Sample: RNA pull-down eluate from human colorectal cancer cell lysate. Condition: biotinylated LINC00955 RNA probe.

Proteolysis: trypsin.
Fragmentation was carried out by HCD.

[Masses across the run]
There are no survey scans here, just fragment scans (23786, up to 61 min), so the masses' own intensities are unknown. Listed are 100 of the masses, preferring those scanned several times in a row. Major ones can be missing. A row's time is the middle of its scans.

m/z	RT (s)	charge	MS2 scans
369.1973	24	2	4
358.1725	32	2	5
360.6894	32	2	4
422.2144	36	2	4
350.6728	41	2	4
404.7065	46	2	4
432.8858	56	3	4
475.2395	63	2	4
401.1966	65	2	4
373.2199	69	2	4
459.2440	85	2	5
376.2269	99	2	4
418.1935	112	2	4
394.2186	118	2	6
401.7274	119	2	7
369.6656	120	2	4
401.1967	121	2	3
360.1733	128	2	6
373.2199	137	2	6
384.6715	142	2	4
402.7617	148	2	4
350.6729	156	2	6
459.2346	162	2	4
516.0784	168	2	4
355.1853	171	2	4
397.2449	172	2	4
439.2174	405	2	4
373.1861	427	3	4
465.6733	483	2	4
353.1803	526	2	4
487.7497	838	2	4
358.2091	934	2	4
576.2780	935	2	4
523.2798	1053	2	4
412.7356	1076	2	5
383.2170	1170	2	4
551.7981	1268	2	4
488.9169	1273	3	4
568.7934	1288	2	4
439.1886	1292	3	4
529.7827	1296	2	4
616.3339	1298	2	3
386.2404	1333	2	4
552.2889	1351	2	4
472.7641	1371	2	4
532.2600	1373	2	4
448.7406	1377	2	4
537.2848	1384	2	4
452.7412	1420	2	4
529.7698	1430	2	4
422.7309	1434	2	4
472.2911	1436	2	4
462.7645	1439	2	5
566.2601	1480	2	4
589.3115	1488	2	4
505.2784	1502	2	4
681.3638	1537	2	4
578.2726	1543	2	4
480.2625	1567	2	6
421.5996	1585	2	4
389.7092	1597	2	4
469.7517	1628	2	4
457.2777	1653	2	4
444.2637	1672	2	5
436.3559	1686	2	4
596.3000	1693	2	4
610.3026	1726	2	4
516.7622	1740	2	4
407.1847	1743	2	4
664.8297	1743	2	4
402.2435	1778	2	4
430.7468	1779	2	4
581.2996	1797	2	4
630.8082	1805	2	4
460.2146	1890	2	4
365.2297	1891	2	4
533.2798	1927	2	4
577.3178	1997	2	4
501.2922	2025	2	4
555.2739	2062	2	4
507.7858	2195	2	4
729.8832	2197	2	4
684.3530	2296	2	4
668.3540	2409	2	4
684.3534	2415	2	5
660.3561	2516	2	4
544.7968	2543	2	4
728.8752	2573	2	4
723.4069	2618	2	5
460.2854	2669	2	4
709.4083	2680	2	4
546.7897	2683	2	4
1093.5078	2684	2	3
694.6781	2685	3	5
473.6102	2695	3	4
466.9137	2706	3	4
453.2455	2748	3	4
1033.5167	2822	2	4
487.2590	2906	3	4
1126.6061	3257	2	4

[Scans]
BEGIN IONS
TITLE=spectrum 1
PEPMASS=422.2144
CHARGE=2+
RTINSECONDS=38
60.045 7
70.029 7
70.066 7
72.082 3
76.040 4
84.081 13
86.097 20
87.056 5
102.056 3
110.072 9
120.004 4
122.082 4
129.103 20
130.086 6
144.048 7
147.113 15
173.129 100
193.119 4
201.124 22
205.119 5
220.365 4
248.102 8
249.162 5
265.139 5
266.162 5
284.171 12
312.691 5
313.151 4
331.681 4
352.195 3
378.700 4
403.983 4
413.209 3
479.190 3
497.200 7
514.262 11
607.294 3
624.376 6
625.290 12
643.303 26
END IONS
Assignments: a1 (60.045) | imm(K-NH3) (84.081) | imm(L/I) (86.097) | imm(E) (102.056) | imm(H) (110.072) | y1-H2O (129.103) | y1-NH3 (130.086) | y1 (147.113) | a2 (173.129) | b2 (201.124) | y2-H2O (266.162) | y2 (284.171) | y5-H2O 2+ (313.151) | y6 2+ (378.700) | y3 (413.209) | internal ETEH (497.200) | y4 (514.262) | y5-H2O (625.290) | y5 (643.303)
Best match: SLETEHK
ID confidence: confident
Also possible: nothing close
Source protein: Dolichyl-diphosphooligosaccharide--protein glycosyltransferase subunit 1 (RPN1, P04843)

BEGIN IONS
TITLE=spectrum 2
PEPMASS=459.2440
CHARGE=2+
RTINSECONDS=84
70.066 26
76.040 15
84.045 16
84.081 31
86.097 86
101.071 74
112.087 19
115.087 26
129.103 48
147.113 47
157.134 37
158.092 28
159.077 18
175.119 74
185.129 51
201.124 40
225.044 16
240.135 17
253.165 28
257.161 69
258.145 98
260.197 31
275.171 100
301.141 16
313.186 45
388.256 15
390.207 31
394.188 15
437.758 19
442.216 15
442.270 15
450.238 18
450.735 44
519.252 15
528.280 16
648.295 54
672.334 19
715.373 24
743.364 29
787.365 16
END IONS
Assignments: imm(E-H2O) (84.045) | imm(L/I) (86.097) | imm(R-NH3) (112.087) | y1-NH3 (158.092) | y1 (175.119) | b2-NH3 (253.165) | y4 (390.207) | y7-NH3 2+ (394.188) | prec-H2O 2+ (450.238) | prec-NH3 2+ (450.735) | y5 (519.252) | b4 (528.280) | y6 (648.295) | b6 (672.334) | a7 (715.373) | b7 (743.364) | y7-NH3 (787.365)
Best match: IREESGAR
ID confidence: confident
Also possible: nothing close
Source protein: Poly(rC)-binding protein 1 (PCBP1, Q15365)

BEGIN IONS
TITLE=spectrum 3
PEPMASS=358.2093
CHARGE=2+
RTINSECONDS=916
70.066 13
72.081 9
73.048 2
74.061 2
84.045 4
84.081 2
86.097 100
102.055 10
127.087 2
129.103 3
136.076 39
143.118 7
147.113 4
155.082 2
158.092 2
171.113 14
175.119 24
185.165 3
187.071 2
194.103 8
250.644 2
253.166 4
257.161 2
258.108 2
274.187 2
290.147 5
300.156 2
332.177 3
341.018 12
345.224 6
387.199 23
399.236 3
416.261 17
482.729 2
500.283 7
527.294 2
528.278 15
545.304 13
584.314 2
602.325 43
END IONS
Assignments: imm(V) (72.081) | imm(E-H2O) (84.045) | imm(L/I) (86.097) | imm(E) (102.055) | a2 (143.118) | y1-NH3 (158.092) | b2 (171.113) | y1 (175.119) | internal GE (187.071) | y2-NH3 (257.161) | internal GEA (258.108) | y2 (274.187) | b3 (300.156) | y3 (345.224) | y4-NH3 (399.236) | y4 (416.261) | y5-H2O (527.294) | y5-NH3 (528.278) | y5 (545.304) | y6-H2O (584.314) | y6 (602.325)
Best match: LGEAAVR
ID confidence: confident
Also possible: nothing close
Source protein: Methylcrotonoyl-CoA carboxylase subunit alpha, mitochondrial (MCCC1, Q96RQ3)

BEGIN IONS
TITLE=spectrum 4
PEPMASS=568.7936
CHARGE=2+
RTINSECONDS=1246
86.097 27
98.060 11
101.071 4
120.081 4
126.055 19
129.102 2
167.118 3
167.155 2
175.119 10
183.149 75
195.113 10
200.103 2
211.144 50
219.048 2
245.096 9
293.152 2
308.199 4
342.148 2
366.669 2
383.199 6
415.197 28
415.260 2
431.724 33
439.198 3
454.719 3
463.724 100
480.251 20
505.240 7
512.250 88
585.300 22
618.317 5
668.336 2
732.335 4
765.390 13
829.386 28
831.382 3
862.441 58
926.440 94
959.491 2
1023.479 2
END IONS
Assignments: imm(L/I) (86.097) | internal PP-CO (167.118) | y1 (175.119) | a2 (183.149) | internal PP (195.113) | b2 (211.144) | internal PM[+15.9949] (245.096) | y5 2+ (293.152) | b3 (308.199) | internal PPM[+15.9949] (342.148) | y6 2+ (366.669) | y7-CH4SO 2+ (383.199) | y7 2+ (415.197) | y8-CH4SO 2+ (431.724) | internal PPPM[+15.9949] (439.198) | y8-H2O 2+ (454.719) | y8 2+ (463.724) | y9-CH4SO 2+ (480.251) | y9 2+ (512.250) | y5 (585.300) | y6-CH4SO (668.336) | y6 (732.335) | y7-CH4SO (765.390) | y7 (829.386) | y8-CH4SO (862.441) | y8 (926.440) | y9-CH4SO (959.491)
Best match: LPPPM[+15.9949]PPSER
ID confidence: confident
Also possible: nothing close
Source protein: Calcium homeostasis endoplasmic reticulum protein (CHERP, Q8IWX8)

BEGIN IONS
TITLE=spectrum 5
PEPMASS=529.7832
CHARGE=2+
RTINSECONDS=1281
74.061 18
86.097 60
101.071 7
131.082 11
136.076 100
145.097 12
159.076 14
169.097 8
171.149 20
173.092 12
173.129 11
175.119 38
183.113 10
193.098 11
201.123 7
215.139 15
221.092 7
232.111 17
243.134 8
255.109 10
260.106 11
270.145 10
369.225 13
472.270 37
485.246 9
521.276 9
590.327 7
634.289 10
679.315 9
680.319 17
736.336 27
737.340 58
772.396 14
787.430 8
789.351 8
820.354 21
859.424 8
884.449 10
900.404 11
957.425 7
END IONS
Assignments: imm(L/I) (86.097) | imm(Q) (101.071) | y1 (175.119) | b2-NH3 (255.109) | y7 2+ (472.270) | prec-NH3 2+ (521.276) | y6 (787.430) | b7 (884.449)
Best match: DRLEQLER
ID confidence: probable
Also possible: nothing close
Source protein: Cyclin-dependent kinase 11A (CDK11A, Q9UQ88) (or a close relative)

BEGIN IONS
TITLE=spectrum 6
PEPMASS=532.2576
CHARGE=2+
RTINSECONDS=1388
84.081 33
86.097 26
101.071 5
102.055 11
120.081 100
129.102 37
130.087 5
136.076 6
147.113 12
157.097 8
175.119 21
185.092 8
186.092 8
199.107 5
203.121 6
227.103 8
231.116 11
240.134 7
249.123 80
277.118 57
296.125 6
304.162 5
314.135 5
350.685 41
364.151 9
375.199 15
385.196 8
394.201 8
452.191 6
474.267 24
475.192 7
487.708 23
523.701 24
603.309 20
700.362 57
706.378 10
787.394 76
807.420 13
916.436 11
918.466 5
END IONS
Assignments: imm(E) (102.055) | imm(F) (120.081) | internal SP-CO (157.097) | y1 (175.119) | internal SP (185.092) | internal PE-CO (199.107) | internal PE (227.103) | a2 (249.123) | b2 (277.118) | internal ESP-H2O (296.125) | y2 (304.162) | internal ESP (314.135) | y6 2+ (350.685) | b3 (364.151) | y3 (375.199) | y7-H2O 2+ (385.196) | y7 2+ (394.201) | y4 (474.267) | y5 (603.309) | y6 (700.362) | y7 (787.394) | y8 (916.436)
Best match: FESPEVAER
ID confidence: confident
Also possible: nothing close
Source protein: Heterogeneous nuclear ribonucleoprotein M (HNRNPM, P52272)

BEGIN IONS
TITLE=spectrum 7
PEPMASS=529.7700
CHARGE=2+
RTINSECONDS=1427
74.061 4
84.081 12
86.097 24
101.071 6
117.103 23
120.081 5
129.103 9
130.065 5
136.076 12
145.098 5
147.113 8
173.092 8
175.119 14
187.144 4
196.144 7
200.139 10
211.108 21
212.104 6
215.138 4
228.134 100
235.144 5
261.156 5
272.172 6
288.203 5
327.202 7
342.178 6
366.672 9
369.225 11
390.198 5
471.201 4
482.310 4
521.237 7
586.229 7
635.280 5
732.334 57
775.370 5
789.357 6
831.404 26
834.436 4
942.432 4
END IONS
Assignments: imm(K-NH3) (84.081) | imm(Q) (101.071) | y1-H2O (129.103) | y1 (147.113) | a2 (200.139) | b2-NH3 (211.108) | internal PN (212.104) | b2 (228.134) | b3 (327.202) | y6 2+ (366.672) | y3 (390.198) | internal PNMQ (471.201) | y4 (521.237) | internal PNMQD (586.229) | y5 (635.280) | y6 (732.334) | y7 (831.404) | y8-NH3 (942.432)
Best match: VQVPNMQDK
ID confidence: confident
Also possible: nothing close
Source protein: Splicing factor 3A subunit 1 (SF3A1, Q15459)

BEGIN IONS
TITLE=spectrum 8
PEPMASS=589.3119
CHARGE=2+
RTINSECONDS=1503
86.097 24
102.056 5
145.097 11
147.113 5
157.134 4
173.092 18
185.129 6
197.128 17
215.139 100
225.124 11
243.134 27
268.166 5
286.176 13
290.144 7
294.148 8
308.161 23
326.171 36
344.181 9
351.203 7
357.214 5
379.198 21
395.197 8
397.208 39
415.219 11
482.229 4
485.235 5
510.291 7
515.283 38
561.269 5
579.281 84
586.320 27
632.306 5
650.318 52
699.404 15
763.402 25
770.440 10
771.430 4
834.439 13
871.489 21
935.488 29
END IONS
Assignments: imm(L/I) (86.097) | a1 (102.056) | internal TA-CO (145.097) | y1 (147.113) | internal AL-CO (157.134) | internal TA (173.092) | internal AL (185.129) | a2 (215.139) | b2-H2O (225.124) | b2 (243.134) | internal ITA-H2O (268.166) | internal ITA (286.176) | y5 2+ (290.144) | y2 (294.148) | b3-H2O (326.171) | b3 (344.181) | internal TALA (357.214) | y3 (395.197) | b4-H2O (397.208) | b4 (415.219) | y4 (482.229) | b5-H2O (510.291) | y5-CH4SO (515.283) | y5-H2O (561.269) | y5 (579.281) | y6-CH4SO (586.320) | y6-H2O (632.306) | y6 (650.318) | y7-CH4SO (699.404) | y7 (763.402) | y8-CH4SO (770.440) | y8 (834.439) | y9-CH4SO (871.489) | y9 (935.488)
Best match: EITALAPSTM[+15.9949]K
ID confidence: confident
Also possible: nothing close
Source protein: Actin, cytoplasmic 2 (ACTG1, P63261) (or a close relative)

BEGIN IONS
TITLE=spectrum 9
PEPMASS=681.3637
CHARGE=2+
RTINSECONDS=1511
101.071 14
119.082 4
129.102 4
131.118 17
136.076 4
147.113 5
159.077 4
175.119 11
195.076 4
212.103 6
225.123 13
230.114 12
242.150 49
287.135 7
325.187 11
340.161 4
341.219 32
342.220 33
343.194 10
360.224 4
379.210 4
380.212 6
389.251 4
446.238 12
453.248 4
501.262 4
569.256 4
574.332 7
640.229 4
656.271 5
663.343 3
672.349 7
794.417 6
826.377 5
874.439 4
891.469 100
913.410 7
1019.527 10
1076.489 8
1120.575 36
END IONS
Assignments: imm(Q) (101.071) | imm(Y) (136.076) | y1 (175.119) | internal QT-H2O (212.103) | b2-NH3 (225.123) | internal QT (230.114) | b2 (242.150) | internal ANT (287.135) | b3-H2O (325.187) | b3 (343.194) | y3 (389.251) | y8 2+ (446.238) | b4-H2O (453.248) | y9-H2O 2+ (501.262) | y5 (574.332) | y7 (794.417) | y8-NH3 (874.439) | y8 (891.469) | y9 (1019.527) | y10 (1120.575)
Best match: IQTQPGYANTLR
ID confidence: confident
Also possible: nothing close
Source protein: Solute carrier family 25 member 3 (SLC25A3, Q00325)

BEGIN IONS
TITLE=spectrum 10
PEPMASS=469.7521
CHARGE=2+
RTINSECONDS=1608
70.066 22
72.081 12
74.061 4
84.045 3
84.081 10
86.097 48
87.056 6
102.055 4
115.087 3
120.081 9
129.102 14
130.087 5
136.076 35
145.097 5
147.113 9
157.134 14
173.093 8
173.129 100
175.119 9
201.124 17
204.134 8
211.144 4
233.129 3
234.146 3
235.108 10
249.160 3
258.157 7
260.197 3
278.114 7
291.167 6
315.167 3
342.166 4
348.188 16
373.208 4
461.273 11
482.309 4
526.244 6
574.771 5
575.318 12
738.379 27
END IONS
Assignments: imm(K-NH3) (84.081) | imm(L/I) (86.097) | imm(N) (87.056) | y1-H2O (129.102) | y1-NH3 (130.087) | imm(Y) (136.076) | y1 (147.113) | a2 (173.129) | b2 (201.124) | y2 (234.146) | internal YN (278.114) | y3 (291.167) | internal LGGS (315.167) | y4 (348.188) | y5 (461.273) | y6 (575.318) | y7 (738.379)
Best match: SLYNLGGSK
ID confidence: confident
Also possible: nothing close
Source protein: Keratin, type II cytoskeletal 5 (KRT5, P13647) (or a close relative), a common contaminant

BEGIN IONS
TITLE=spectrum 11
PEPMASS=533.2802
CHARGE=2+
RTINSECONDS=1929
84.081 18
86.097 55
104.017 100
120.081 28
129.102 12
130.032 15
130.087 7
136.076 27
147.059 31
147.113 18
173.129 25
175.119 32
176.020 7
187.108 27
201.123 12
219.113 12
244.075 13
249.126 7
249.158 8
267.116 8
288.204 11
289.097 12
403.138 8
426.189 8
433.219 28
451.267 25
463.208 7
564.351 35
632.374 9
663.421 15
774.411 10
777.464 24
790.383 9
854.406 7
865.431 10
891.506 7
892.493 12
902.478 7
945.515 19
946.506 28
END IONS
Assignments: imm(L/I) (86.097) | imm(Y) (136.076) | a1 (147.059) | y1 (175.119) | y2 (288.204) | b2 (289.097) | b3 (403.138) | y3 (451.267) | y4 (564.351) | y5 (663.421) | y6 (777.464) | y7 (891.506)
Best match: C[+71.0371]NNVLYIR
ID confidence: probable
Also possible: nothing close
Source protein: Small nuclear ribonucleoprotein F (SNRPF, P62306)

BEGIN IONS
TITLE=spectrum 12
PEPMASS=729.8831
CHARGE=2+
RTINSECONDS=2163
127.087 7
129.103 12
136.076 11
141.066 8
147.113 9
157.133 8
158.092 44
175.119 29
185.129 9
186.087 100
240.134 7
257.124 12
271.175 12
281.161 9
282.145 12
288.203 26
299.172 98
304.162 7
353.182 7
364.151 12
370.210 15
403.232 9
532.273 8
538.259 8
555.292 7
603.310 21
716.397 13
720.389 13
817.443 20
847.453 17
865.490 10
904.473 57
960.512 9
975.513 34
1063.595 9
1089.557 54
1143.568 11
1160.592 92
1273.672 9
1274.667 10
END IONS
Assignments: internal AI-CO (157.133) | a2 (158.092) | y1 (175.119) | internal AI (185.129) | b2 (186.087) | internal ANA (257.124) | a3 (271.175) | b3-H2O (281.161) | b3-NH3 (282.145) | b3 (299.172) | y2 (304.162) | b4-NH3 (353.182) | b4 (370.210) | y3 (403.232) | y4 (532.273) | b6-NH3 (538.259) | b6 (555.292) | y5 (603.310) | y6 (716.397) | y7 (817.443) | y8 (904.473) | y9 (975.513) | y10 (1089.557) | y11-NH3 (1143.568) | y11 (1160.592) | y12 (1273.672) | y12 isotope (1274.667)
Best match: NAIANASTLAEVER
ID confidence: confident
Also possible: nothing close
Source protein: U2 small nuclear ribonucleoprotein A' (SNRPA1, P09661)

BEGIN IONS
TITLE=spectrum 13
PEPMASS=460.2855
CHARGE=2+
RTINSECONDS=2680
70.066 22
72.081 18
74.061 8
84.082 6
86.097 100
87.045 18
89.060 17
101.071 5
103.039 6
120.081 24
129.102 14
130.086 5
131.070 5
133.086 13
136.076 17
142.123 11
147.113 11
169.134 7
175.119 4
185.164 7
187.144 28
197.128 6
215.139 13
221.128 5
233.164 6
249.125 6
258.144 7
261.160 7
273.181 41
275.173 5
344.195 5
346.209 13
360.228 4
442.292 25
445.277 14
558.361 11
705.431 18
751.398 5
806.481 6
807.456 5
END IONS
Assignments: imm(V) (72.081) | imm(T) (74.061) | imm(K-NH3) (84.082) | imm(L/I) (86.097) | imm(Q) (101.071) | imm(F) (120.081) | y1-H2O (129.102) | y1-NH3 (130.086) | y1 (147.113) | a2 (187.144) | b2-H2O (197.128) | b2 (215.139) | internal TF-CO (221.128) | internal FL-CO (233.164) | internal TF (249.125) | y2-NH3 (258.144) | internal FL (261.160) | y2 (275.173) | b3-H2O (344.195) | y3 (346.209) | internal FLV (360.228) | y4 (445.277) | y5 (558.361) | y6 (705.431) | y7 (806.481)
Best match: LTFLVAQK
ID confidence: confident
Also possible: nothing close
Source protein: Acetyl-CoA carboxylase 1 (ACACA, Q13085)

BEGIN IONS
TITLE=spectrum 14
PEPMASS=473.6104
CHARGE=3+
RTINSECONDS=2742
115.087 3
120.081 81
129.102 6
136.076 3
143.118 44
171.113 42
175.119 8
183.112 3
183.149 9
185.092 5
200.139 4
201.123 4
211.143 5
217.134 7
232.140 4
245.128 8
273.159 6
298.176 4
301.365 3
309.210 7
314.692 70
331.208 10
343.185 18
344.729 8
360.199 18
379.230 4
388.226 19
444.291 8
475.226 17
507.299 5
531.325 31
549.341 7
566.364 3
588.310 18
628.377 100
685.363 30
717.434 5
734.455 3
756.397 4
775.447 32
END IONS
Assignments: y1 (175.119) | a2 (200.139) | y6 2+ (343.185) | y3 (360.199) | y4 (475.226) | b5-NH3 (549.341) | b5 (566.364) | y5 (588.310) | y6 (685.363) | b7-NH3 (717.434) | b7 (734.455) | y7 (756.397)
Best match: QVKPLPAPLDGQR
ID confidence: confident
Also possible: nothing close
Source protein: U4/U6 small nuclear ribonucleoprotein Prp31 (PRPF31, Q8WWY3)

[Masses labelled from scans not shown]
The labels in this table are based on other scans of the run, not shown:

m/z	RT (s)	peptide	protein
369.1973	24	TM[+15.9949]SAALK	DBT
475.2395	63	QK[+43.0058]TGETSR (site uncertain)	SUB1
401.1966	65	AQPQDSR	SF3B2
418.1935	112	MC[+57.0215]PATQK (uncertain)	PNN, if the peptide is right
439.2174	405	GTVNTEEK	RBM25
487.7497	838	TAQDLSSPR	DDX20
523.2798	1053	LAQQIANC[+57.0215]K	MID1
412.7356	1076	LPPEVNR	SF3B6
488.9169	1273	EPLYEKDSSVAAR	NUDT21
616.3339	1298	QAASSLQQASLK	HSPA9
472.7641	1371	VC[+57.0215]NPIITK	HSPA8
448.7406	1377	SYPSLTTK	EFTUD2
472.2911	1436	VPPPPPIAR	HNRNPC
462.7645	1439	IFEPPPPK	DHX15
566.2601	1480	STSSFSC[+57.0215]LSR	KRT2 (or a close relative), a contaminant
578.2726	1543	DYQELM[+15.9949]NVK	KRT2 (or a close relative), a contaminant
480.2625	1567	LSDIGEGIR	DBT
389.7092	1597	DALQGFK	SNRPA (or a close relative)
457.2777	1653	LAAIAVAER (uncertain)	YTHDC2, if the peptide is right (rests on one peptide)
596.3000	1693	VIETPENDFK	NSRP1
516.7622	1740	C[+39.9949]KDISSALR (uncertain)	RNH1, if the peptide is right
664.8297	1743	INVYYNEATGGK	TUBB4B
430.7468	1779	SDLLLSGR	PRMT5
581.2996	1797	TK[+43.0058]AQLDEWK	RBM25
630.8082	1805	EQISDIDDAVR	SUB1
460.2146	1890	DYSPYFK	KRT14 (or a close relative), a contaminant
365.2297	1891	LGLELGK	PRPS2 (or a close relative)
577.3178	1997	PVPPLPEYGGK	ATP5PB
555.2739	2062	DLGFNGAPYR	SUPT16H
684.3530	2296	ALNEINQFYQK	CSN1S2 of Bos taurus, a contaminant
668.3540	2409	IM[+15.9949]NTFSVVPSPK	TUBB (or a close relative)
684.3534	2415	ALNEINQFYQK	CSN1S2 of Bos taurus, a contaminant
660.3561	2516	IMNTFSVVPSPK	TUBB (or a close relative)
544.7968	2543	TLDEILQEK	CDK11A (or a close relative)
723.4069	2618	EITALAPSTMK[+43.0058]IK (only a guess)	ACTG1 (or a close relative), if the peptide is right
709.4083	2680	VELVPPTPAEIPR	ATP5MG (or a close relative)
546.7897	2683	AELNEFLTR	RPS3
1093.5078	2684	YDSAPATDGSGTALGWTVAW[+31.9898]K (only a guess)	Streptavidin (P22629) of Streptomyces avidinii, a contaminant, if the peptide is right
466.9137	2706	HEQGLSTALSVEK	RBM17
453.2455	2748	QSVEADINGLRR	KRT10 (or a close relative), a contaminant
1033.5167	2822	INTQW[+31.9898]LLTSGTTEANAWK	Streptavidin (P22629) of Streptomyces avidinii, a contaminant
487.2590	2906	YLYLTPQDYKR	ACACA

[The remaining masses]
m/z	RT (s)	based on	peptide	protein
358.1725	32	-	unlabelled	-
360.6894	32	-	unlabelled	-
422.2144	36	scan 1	SLETEHK	RPN1
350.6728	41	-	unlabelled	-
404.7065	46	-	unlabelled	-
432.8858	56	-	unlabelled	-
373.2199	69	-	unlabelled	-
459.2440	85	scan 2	IREESGAR	PCBP1
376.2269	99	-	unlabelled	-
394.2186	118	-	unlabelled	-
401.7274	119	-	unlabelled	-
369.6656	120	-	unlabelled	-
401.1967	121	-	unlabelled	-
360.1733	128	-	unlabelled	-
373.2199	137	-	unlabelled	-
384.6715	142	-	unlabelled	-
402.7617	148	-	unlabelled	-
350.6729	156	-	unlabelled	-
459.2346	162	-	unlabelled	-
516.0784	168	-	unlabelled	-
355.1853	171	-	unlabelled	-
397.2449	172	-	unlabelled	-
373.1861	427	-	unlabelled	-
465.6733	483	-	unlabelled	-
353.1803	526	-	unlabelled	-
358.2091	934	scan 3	LGEAAVR	MCCC1
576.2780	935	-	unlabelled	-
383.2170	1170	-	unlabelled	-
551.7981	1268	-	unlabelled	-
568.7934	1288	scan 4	LPPPM[+15.9949]PPSER	CHERP
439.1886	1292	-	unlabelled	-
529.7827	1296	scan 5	DRLEQLER	CDK11A (or a close relative)
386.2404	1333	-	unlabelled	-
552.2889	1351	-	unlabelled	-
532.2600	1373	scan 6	FESPEVAER	HNRNPM
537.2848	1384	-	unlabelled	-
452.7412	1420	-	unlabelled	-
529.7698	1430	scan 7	VQVPNMQDK	SF3A1
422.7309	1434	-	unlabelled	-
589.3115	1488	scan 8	EITALAPSTM[+15.9949]K	ACTG1 (or a close relative)
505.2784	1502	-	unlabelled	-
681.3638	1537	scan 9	IQTQPGYANTLR	SLC25A3
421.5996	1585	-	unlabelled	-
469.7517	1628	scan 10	SLYNLGGSK	KRT5 (or a close relative), a contaminant
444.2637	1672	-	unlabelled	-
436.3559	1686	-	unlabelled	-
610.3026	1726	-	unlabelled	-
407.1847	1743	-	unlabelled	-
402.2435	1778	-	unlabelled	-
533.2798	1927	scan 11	C[+71.0371]NNVLYIR	SNRPF
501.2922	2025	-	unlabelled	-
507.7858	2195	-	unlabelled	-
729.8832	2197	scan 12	NAIANASTLAEVER	SNRPA1
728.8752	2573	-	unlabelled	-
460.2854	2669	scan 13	LTFLVAQK	ACACA
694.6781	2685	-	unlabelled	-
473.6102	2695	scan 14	QVKPLPAPLDGQR	PRPF31
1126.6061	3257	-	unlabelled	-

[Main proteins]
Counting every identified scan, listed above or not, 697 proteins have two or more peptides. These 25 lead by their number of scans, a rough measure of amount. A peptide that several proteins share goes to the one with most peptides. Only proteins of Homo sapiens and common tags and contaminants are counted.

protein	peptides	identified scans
Streptavidin (P22629, Streptomyces avidinii), a common contaminant	26	467
Acetyl-CoA carboxylase 1 (ACACA, Q13085)	102	411
Keratin, type II cytoskeletal 1 (KRT1, P04264), a common contaminant	56	366
Keratin, type I cytoskeletal 10 (KRT10, P13645), a common contaminant	47	324
Splicing factor 3B subunit 3 (SF3B3, Q15393)	54	246
Keratin, type II cytoskeletal 2 epidermal (KRT2, P35908), a common contaminant	46	225
Splicing factor 45 (RBM17, Q96I25)	43	218
Splicing factor 3A subunit 1 (SF3A1, Q15459)	49	206
116 kDa U5 small nuclear ribonucleoprotein component (EFTUD2, Q15029)	45	165
Tubulin beta chain (TUBB, P07437)	23	165
Splicing factor 3B subunit 2 (SF3B2, Q13435)	45	162
Cleavage and polyadenylation specificity factor subunit 5 (NUDT21, O43809)	20	155
RNA-binding protein 25 (RBM25, P49756)	50	153
Calcium homeostasis endoplasmic reticulum protein (CHERP, Q8IWX8)	29	148
Actin, cytoplasmic 2 (ACTG1, P63261)	27	142
ATP-dependent RNA helicase DHX15 (DHX15, O43143)	42	137
Keratin, type I cytoskeletal 9 (KRT9, P35527), a common contaminant	20	123
FACT complex subunit SPT16 (SUPT16H, Q9Y5B9)	46	120
Poly(U)-binding-splicing factor PUF60 (PUF60, Q9UHX1)	25	114
U5 small nuclear ribonucleoprotein 200 kDa helicase (SNRNP200, O75643)	53	113
Splicing factor 3B subunit 1 (SF3B1, O75533)	44	112
Pre-mRNA-processing factor 6 (PRPF6, O94906)	48	109
Cyclin-dependent kinase 11A (CDK11A, Q9UQ88)	30	109
Cleavage and polyadenylation specificity factor subunit 6 (CPSF6, Q16630)	21	108
Pyruvate carboxylase, mitochondrial (PC, P11498)	39	105